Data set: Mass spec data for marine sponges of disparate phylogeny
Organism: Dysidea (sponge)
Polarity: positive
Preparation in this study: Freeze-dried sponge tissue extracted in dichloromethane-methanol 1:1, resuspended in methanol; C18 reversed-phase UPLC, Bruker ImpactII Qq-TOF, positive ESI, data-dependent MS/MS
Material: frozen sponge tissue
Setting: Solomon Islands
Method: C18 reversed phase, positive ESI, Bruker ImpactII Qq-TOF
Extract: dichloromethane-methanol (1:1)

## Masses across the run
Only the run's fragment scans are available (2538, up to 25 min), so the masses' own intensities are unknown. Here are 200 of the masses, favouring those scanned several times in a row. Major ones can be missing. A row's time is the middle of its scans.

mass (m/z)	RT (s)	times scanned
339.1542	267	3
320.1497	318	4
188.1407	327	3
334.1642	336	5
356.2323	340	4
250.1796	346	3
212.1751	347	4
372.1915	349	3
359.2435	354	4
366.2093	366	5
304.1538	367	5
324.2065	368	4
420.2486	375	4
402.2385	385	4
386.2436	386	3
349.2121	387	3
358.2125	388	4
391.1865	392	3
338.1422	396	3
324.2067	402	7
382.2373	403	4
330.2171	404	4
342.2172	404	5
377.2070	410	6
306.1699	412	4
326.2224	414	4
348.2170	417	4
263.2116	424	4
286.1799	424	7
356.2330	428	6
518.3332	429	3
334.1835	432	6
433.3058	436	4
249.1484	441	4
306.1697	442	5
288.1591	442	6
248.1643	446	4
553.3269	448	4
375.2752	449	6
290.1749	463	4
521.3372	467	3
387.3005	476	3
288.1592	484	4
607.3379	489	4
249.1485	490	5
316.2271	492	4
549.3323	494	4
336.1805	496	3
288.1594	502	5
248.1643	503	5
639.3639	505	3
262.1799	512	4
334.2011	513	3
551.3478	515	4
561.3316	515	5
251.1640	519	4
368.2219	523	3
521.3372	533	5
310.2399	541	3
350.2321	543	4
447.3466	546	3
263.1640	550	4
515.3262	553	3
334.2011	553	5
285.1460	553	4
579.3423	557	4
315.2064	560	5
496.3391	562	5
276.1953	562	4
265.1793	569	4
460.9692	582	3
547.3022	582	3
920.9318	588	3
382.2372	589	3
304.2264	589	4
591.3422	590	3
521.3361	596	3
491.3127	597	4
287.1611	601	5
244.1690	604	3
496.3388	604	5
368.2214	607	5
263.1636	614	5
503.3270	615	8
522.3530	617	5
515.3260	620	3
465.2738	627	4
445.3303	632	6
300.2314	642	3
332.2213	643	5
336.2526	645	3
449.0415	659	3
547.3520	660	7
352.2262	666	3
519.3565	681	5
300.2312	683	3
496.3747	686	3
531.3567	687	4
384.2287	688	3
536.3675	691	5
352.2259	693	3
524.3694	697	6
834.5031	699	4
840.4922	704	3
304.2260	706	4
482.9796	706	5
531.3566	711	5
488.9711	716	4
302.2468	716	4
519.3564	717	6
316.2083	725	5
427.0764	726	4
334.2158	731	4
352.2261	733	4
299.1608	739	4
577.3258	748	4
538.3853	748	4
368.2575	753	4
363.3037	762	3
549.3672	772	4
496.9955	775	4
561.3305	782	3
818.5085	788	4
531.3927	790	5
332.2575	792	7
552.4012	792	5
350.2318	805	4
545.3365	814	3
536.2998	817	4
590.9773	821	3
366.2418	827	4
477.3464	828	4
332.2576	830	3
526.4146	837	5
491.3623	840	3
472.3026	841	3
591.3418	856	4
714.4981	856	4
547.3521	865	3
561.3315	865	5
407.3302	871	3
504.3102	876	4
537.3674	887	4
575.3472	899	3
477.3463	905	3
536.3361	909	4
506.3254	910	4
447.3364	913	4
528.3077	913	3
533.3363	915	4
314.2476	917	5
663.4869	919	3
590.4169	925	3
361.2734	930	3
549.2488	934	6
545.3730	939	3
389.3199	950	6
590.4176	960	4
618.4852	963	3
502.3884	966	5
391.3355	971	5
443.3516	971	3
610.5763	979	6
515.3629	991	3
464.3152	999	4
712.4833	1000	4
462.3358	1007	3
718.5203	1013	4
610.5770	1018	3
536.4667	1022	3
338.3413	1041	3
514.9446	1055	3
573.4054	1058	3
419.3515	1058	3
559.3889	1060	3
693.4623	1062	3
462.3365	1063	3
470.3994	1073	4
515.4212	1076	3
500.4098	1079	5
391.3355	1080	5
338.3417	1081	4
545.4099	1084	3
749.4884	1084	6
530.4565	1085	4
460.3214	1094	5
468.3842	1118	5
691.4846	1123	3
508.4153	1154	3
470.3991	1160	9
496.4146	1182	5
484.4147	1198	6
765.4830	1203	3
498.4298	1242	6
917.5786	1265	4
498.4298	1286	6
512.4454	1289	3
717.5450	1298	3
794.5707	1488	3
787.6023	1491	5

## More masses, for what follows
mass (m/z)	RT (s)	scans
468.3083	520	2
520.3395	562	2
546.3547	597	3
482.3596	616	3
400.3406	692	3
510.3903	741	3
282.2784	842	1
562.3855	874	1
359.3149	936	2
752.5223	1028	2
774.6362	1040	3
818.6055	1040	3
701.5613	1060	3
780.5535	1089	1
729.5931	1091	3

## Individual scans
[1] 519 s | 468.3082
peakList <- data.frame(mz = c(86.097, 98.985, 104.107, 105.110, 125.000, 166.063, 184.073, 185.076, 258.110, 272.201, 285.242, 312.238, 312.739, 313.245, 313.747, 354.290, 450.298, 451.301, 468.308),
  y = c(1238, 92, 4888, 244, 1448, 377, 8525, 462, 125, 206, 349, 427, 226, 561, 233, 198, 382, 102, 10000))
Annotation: [M+H]+ of LPC 14:0, C22H46NO7P (rule-based lipid annotation).
Assigned peaks:
86.097: C5H12N+
104.107: C5H14NO+
125.000: C2H6O4P+
166.063: C5H13NO3P+
184.073: C5H15NO4P+
285.242: C17H33O3+ loss of C5H14NO4P
450.298: C22H45NO6P+ loss of H2O
468.308: precursor

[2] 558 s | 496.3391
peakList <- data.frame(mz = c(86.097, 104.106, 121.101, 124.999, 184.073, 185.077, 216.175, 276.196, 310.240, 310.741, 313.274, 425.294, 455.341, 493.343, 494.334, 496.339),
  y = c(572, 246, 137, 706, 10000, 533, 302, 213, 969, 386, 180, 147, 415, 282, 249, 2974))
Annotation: lysophosphatidylcholine; LPC 16:0; C24H50NO7P; [M+H]+. Branching and the place of the chain on the backbone are not determined.
Assigned peaks:
86.097: C5H12N+
124.999: C2H6O4P+
184.073: C5H15NO4P+

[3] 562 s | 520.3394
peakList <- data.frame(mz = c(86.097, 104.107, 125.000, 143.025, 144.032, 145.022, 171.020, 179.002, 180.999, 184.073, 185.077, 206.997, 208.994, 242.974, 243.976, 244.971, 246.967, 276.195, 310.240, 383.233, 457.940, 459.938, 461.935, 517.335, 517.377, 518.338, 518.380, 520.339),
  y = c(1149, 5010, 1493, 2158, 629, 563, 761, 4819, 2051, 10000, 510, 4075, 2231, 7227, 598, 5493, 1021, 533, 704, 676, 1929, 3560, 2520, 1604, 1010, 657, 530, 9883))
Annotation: Lipid: LPC 18:2 (C26H50NO7P, [M+H]+). The chain is known only by its carbons and double bonds.
Assigned peaks:
86.097: C5H12N+
104.107: C5H14NO+
125.000: C2H6O4P+
171.020: C7H8O3P+
184.073: C5H15NO4P+
276.195: C17H26NO2+
520.339: precursor

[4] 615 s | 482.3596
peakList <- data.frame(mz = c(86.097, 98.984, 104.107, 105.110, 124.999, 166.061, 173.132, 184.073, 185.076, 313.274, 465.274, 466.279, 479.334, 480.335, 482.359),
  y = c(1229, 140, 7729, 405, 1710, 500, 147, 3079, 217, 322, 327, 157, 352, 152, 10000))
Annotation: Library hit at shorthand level: LPC O-16:0 | C24H52NO6P | [M+H]+.
Assigned peaks:
86.097: C5H12N+
98.984: H4O4P+
104.107: C5H14NO+
124.999: C2H6O4P+
184.073: C5H15NO4P+
482.359: precursor

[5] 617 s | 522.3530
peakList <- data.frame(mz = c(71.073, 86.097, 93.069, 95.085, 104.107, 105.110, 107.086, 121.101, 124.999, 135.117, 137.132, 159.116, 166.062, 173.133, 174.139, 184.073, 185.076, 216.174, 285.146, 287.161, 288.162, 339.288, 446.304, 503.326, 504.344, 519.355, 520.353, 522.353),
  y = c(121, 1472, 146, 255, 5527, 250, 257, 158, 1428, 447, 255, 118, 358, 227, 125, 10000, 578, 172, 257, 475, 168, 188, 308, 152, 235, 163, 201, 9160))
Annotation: LPC 18:1, C26H52NO7P, [M+H]+; lysophosphatidylcholine by its class-specific fragments.
Assigned peaks:
86.097: C5H12N+
104.107: C5H14NO+
124.999: C2H6O4P+
184.073: C5H15NO4P+
287.161: C11H28O6P+
522.353: precursor

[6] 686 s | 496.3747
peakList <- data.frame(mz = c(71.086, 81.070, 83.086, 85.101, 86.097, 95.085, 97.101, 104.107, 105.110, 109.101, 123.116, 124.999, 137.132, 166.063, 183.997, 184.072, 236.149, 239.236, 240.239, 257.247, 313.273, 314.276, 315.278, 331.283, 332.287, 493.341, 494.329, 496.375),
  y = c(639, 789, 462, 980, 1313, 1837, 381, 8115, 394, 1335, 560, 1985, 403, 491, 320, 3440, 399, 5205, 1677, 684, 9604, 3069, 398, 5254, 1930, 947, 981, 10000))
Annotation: A weak lead: LPC O-17:0, C25H54NO6P, [M+H]+.
Assigned peaks:
71.086: C5H11+
81.070: C6H9+
83.086: C6H11+
85.101: C6H13+
86.097: C5H12N+
95.085: C7H11+
104.107: C5H14NO+
109.101: C8H13+
123.116: C9H15+
124.999: C2H6O4P+
137.132: C10H17+
166.063: C5H13NO3P+
184.072: C5H15NO4P+
239.236: C16H31O+
257.247: C16H33O2+
313.273: C19H37O3+
496.375: precursor

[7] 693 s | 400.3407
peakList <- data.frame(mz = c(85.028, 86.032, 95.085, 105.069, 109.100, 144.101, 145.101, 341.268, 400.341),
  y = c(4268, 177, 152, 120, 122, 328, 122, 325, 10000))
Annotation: acylcarnitine; CAR 16:0; C23H45NO4; [M+H]+.
Assigned peaks:
85.028: C4H5O2+
144.101: C7H14NO2+
341.268: C20H37O4+ loss of C3H9N
400.341: precursor

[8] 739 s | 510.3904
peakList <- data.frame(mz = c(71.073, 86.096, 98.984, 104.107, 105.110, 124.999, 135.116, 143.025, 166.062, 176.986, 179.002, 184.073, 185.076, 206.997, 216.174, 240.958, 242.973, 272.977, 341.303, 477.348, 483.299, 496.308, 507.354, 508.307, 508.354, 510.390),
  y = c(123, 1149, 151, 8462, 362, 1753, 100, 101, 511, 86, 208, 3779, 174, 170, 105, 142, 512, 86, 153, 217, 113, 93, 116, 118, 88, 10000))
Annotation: LPC O-18:0, C26H56NO6P, [M+H]+ (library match).
Assigned peaks:
86.096: C5H12N+
98.984: H4O4P+
104.107: C5H14NO+
124.999: C2H6O4P+
166.062: C5H13NO3P+
184.073: C5H15NO4P+
510.390: precursor

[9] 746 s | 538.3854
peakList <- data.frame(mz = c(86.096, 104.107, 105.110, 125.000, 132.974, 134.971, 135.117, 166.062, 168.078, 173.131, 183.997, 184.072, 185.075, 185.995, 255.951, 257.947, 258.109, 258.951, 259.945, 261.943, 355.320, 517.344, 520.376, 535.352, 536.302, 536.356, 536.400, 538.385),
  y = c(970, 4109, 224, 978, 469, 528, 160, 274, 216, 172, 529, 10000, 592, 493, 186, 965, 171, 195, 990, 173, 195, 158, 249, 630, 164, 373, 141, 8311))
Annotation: Level 3: LPC 19:0 | C27H56NO7P | [M+H]+. Branching and the place of the chain on the backbone are not determined.
Assigned peaks:
86.096: C5H12N+
104.107: C5H14NO+
125.000: C2H6O4P+
184.072: C5H15NO4P+
538.385: precursor

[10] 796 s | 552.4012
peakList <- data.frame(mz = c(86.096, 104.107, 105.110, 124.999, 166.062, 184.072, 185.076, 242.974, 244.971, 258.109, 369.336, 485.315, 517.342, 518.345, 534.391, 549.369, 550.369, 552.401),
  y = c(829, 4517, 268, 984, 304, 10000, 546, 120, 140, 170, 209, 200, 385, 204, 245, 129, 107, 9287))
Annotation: LPC 20:0, C28H58NO7P, [M+H]+; lysophosphatidylcholine by its class-specific fragments.
Assigned peaks:
86.096: C5H12N+
104.107: C5H14NO+
124.999: C2H6O4P+
184.072: C5H15NO4P+
552.401: precursor

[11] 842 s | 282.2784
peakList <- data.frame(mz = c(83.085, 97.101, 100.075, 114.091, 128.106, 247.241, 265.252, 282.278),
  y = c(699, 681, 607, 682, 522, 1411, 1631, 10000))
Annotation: A weak lead: FA 18:1 amide, C18H35NO, [M+H]+.
Assigned peaks:
83.085: C6H11+ loss of C12H25NO
97.101: C7H13+ loss of C11H23NO
100.075: C5H10NO+ loss of C13H26
114.091: C6H12NO+ loss of C12H24
128.106: C7H14NO+ loss of C11H22
247.241: C18H31+ loss of H2O + NH3
265.252: C18H33O+ loss of NH3
282.278: precursor

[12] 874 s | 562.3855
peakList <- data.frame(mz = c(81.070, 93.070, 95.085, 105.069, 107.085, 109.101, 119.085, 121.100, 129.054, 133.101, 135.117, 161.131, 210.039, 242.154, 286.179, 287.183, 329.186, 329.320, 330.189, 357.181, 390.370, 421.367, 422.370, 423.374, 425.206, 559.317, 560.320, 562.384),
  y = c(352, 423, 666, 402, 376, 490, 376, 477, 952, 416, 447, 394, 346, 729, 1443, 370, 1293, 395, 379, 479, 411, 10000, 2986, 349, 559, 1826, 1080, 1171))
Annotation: Lipid: LPE 24:2 (C29H56NO7P, [M+H]+). Double-bond position and branching are not determined.
Assigned peaks:
93.070: C7H9+
95.085: C7H11+
105.069: C8H9+
109.101: C8H13+
129.054: C6H9O3+
133.101: C10H13+
242.154: C16H20NO+
286.179: C18H24NO2+
329.186: C17H30O4P+
421.367: C27H49O3+ loss of C2H8NO4P
562.384: precursor

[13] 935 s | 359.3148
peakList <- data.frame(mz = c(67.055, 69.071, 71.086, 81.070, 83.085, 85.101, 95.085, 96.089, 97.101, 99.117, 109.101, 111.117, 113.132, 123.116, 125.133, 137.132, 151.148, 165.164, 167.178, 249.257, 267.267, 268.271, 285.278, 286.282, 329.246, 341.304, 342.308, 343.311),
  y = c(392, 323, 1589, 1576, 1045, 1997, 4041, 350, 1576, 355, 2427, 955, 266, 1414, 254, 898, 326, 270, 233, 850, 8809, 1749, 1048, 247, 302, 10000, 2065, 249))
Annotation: Level 3: C21H42O4 | [M+H]+ | MG 18:0 or isomer.
Assigned peaks:
67.055: C5H7+
69.071: C5H9+
71.086: C5H11+
81.070: C6H9+
83.085: C6H11+
85.101: C6H13+
95.085: C7H11+
97.101: C7H13+
99.117: C7H15+
109.101: C8H13+
111.117: C8H15+
123.116: C9H15+
125.133: C9H17+
137.132: C10H17+
151.148: C11H19+
165.164: C12H21+
249.257: C18H33+
267.267: C18H35O+ loss of C3H8O3
285.278: C18H37O2+ loss of C3H6O2
341.304: C21H41O3+ loss of H2O

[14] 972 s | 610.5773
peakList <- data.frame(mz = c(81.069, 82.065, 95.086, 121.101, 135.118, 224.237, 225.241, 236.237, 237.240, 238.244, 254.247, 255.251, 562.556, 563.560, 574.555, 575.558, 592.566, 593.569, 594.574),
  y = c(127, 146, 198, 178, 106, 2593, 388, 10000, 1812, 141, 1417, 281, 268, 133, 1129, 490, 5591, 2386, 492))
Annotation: A weak lead: Cer 38:1;O3, C38H75NO4, [M+H]+.
Assigned peaks:
224.237: C15H30N+
236.237: C16H30N+
254.247: C16H32NO+
574.555: C38H72NO2+ loss of 2 H2O
592.566: C38H74NO3+ loss of H2O

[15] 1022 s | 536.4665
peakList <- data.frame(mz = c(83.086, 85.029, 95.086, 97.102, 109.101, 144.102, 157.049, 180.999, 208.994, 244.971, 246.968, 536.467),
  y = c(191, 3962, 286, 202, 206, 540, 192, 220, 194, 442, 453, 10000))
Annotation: A weak lead: CAR 26:2, C33H61NO4, [M+H]+.
Assigned peaks:
83.086: C6H11+
85.029: C4H5O2+
95.086: C7H11+
97.102: C7H13+
109.101: C8H13+
144.102: C7H14NO2+
157.049: C7H9O4+
536.467: precursor

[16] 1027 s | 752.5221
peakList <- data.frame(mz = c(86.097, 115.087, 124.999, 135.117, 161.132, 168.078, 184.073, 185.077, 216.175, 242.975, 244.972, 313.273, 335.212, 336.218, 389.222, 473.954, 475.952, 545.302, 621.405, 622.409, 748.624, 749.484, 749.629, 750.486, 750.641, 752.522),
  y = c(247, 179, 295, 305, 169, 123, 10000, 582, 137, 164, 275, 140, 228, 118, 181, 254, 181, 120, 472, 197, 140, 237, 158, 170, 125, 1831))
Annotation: [M+H]+ of PC 34:5, C42H74NO8P (rule-based lipid annotation).
Assigned peaks:
184.073: C5H15NO4P+
621.405: C39H58O4P+
752.522: precursor

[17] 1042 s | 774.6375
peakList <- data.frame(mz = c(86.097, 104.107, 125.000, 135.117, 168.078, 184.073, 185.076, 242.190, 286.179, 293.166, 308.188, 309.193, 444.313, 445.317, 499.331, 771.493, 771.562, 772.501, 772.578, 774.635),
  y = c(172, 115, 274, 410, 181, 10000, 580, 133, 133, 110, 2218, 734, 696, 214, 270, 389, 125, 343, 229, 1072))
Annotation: [M+H]+ of PC O-36:1, C44H88NO7P (rule-based lipid annotation). Sum composition; the individual chains are not resolved.
Assigned peaks:
184.073: C5H15NO4P+
774.635: precursor

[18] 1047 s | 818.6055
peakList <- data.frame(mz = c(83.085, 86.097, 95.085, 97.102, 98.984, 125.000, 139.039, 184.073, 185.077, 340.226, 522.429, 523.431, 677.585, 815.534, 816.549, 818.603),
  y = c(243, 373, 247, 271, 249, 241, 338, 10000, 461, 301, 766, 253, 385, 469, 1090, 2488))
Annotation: ether phosphatidylcholine; PC O-40:7; C48H84NO7P; [M+H]+. Sum composition; the individual chains are not resolved.
Assigned peaks:
184.073: C5H15NO4P+
818.603: precursor

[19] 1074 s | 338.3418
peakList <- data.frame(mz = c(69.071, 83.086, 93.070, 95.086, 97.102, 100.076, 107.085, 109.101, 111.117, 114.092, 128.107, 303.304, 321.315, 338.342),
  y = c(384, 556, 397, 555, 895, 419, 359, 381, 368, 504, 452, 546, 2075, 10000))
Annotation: [M+H]+ of FA 22:1 amide, C22H43NO.
Assigned peaks:
69.071: C5H9+
93.070: C7H9+
95.086: C7H11+
97.102: C7H13+
100.076: C5H10NO+
107.085: C8H11+
109.101: C8H13+
111.117: C8H15+
114.092: C6H12NO+
128.107: C7H14NO+
303.304: C22H39+ loss of H2O + NH3
321.315: C22H41O+ loss of NH3
338.342: precursor

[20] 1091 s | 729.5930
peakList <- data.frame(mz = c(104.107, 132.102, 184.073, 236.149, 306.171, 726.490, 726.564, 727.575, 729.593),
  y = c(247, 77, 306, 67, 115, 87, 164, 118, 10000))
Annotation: [M+H]+ of SM 36:2;O2, C41H81N2O6P (rule-based lipid annotation).
Assigned peaks:
104.107: C5H14NO+
132.102: C6H14NO2+
184.073: C5H15NO4P+
729.593: precursor

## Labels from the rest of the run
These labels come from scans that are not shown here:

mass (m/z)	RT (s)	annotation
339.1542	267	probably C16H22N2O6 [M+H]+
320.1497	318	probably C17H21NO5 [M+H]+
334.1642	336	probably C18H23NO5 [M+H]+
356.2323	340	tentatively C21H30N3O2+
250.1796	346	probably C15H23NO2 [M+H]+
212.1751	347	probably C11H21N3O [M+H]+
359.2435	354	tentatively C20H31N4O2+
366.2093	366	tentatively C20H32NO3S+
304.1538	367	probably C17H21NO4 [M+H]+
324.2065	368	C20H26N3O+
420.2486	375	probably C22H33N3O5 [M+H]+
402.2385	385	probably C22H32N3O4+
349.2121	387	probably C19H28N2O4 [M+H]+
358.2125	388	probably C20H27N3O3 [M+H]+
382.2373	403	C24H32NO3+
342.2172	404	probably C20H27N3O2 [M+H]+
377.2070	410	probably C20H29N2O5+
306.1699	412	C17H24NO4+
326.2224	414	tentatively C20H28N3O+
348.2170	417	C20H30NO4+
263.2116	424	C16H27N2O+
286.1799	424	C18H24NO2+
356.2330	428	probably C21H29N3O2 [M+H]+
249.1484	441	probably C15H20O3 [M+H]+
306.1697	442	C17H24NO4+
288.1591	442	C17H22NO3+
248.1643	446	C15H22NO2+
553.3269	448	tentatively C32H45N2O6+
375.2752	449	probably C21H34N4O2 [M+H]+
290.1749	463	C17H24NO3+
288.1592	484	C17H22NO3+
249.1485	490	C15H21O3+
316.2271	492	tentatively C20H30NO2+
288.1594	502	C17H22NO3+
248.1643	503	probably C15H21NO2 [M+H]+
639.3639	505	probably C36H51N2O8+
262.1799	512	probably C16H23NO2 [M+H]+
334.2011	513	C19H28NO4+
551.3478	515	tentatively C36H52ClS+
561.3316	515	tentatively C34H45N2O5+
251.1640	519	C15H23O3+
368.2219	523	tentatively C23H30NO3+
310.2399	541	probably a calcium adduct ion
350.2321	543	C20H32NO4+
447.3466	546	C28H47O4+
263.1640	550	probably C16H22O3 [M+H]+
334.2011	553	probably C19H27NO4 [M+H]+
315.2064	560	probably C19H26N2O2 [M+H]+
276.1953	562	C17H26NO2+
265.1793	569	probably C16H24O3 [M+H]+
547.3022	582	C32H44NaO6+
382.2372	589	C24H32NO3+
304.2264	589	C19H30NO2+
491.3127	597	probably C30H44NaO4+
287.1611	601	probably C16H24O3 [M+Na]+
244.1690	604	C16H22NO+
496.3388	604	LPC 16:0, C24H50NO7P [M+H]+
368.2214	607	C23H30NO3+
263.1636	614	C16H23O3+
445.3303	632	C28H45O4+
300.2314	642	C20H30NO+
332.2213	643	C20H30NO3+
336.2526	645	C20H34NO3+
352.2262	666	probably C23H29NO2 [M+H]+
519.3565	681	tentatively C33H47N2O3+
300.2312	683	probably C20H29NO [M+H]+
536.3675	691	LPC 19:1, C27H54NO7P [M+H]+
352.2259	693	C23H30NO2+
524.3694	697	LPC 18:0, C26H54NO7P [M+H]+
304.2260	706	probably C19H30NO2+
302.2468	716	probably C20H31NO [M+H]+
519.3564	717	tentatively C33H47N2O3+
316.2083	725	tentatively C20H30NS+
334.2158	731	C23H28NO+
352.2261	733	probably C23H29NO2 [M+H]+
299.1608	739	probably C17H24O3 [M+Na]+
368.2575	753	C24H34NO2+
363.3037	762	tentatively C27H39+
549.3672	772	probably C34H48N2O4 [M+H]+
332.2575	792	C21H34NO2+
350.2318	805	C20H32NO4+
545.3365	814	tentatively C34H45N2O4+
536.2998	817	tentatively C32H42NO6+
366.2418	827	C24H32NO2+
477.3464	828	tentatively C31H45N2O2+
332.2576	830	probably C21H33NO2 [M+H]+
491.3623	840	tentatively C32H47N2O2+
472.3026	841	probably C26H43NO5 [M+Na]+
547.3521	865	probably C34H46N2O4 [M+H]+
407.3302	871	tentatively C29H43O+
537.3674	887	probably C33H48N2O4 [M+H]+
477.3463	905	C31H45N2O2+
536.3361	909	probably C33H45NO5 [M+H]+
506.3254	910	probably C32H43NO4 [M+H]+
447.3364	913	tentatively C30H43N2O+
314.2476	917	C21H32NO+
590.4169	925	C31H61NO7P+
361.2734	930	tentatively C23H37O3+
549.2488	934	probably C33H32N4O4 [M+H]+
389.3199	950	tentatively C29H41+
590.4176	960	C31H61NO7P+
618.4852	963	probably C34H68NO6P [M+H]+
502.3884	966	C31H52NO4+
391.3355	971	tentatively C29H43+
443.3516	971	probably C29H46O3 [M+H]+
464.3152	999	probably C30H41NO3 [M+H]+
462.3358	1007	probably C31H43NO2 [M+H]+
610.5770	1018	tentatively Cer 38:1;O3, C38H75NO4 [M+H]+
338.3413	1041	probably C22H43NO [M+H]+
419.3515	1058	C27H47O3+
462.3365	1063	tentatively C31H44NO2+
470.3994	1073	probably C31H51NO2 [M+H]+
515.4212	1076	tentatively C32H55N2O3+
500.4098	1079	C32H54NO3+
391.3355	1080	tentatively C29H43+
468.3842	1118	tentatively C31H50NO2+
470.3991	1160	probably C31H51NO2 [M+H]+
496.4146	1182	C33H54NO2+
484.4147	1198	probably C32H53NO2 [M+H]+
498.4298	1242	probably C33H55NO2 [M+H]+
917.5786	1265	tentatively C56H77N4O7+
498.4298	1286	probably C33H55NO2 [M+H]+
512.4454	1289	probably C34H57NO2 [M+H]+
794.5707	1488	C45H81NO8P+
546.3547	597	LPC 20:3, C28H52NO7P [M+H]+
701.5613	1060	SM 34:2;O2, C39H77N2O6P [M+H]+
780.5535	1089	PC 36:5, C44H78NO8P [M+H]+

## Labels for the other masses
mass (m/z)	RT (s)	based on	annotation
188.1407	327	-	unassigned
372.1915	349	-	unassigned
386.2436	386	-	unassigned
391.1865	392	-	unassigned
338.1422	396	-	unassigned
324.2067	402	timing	probably [M+H-H2O]+ of the molecule that gives 342.2172 (C20H27N3O2)
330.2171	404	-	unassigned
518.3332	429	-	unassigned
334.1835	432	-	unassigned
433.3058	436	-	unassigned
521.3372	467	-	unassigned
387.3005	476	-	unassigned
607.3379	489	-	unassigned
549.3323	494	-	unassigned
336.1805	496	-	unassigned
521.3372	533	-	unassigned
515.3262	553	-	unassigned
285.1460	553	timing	probably [M+Na]+ of the molecule that gives 263.1640 (C16H22O3)
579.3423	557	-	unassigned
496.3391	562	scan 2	LPC 16:0, C24H50NO7P [M+H]+
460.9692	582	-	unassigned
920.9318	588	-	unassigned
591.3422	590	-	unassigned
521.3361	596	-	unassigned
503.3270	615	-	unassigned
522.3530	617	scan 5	LPC 18:1, C26H52NO7P [M+H]+
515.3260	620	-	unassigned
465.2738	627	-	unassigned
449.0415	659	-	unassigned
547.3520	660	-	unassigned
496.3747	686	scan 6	tentatively LPC O-17:0, C25H54NO6P [M+H]+
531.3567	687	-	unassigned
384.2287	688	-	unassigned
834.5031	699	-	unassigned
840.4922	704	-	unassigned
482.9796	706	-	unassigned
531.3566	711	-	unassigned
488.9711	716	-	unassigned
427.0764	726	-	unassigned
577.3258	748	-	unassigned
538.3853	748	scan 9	LPC 19:0, C27H56NO7P [M+H]+
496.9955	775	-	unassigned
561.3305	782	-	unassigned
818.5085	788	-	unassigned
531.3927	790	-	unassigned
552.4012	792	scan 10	LPC 20:0, C28H58NO7P [M+H]+
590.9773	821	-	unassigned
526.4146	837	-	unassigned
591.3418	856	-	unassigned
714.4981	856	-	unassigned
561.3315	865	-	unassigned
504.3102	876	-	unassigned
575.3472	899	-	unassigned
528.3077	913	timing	probably [M+Na]+ of the molecule that gives 506.3254 (C32H43NO4)
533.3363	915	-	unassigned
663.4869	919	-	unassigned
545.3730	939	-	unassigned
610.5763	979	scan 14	tentatively Cer 38:1;O3, C38H75NO4 [M+H]+
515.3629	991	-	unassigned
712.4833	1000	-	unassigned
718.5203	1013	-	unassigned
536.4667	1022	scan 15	tentatively CAR 26:2, C33H61NO4 [M+H]+
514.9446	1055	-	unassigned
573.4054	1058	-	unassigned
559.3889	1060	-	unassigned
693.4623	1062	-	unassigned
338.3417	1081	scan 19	FA 22:1 amide, C22H43NO [M+H]+, usually a lab contaminant
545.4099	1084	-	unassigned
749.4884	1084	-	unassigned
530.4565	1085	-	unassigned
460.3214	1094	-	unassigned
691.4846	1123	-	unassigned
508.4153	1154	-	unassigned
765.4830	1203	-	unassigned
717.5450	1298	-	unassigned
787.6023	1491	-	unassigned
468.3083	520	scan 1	LPC 14:0, C22H46NO7P [M+H]+
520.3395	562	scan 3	LPC 18:2, C26H50NO7P [M+H]+
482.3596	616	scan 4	putatively LPC O-16:0, C24H52NO6P [M+H]+
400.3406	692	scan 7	CAR 16:0, C23H45NO4 [M+H]+
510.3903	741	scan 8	putatively LPC O-18:0, C26H56NO6P [M+H]+
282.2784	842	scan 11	tentatively FA 18:1 amide, C18H35NO [M+H]+, usually a lab contaminant
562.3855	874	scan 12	LPE 24:2, C29H56NO7P [M+H]+
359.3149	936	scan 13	tentatively MG 18:0 or an isomer, C21H42O4 [M+H]+
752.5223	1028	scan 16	PC 34:5, C42H74NO8P [M+H]+
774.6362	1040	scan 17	PC O-36:1, C44H88NO7P [M+H]+
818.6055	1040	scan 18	PC O-40:7, C48H84NO7P [M+H]+
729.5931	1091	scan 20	SM 36:2;O2, C41H81N2O6P [M+H]+

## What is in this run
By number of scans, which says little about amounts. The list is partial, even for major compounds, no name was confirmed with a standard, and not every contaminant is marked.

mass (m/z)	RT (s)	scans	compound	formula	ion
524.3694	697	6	LPC 18:0	C26H54NO7P	[M+H]+
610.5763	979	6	tentatively Cer 38:1;O3	C38H75NO4	[M+H]+
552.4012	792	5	LPC 20:0	C28H58NO7P	[M+H]+
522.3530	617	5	LPC 18:1	C26H52NO7P	[M+H]+
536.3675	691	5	LPC 19:1	C27H54NO7P	[M+H]+
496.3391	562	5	LPC 16:0	C24H50NO7P	[M+H]+
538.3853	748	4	LPC 19:0	C27H56NO7P	[M+H]+
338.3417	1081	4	FA 22:1 amide, usually a lab contaminant	C22H43NO	[M+H]+
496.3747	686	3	tentatively LPC O-17:0	C25H54NO6P	[M+H]+
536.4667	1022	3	tentatively CAR 26:2	C33H61NO4	[M+H]+
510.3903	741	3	putatively LPC O-18:0	C26H56NO6P	[M+H]+
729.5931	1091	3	SM 36:2;O2	C41H81N2O6P	[M+H]+
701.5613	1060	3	SM 34:2;O2	C39H77N2O6P	[M+H]+
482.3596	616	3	putatively LPC O-16:0	C24H52NO6P	[M+H]+
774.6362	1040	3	PC O-36:1	C44H88NO7P	[M+H]+
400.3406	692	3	CAR 16:0	C23H45NO4	[M+H]+
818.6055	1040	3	PC O-40:7	C48H84NO7P	[M+H]+
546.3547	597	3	LPC 20:3	C28H52NO7P	[M+H]+
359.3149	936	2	tentatively MG 18:0 or an isomer	C21H42O4	[M+H]+
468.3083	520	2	LPC 14:0	C22H46NO7P	[M+H]+
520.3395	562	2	LPC 18:2	C26H50NO7P	[M+H]+
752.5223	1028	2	PC 34:5	C42H74NO8P	[M+H]+
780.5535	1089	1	PC 36:5	C44H78NO8P	[M+H]+
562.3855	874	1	LPE 24:2	C29H56NO7P	[M+H]+
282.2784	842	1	tentatively FA 18:1 amide, usually a lab contaminant	C18H35NO	[M+H]+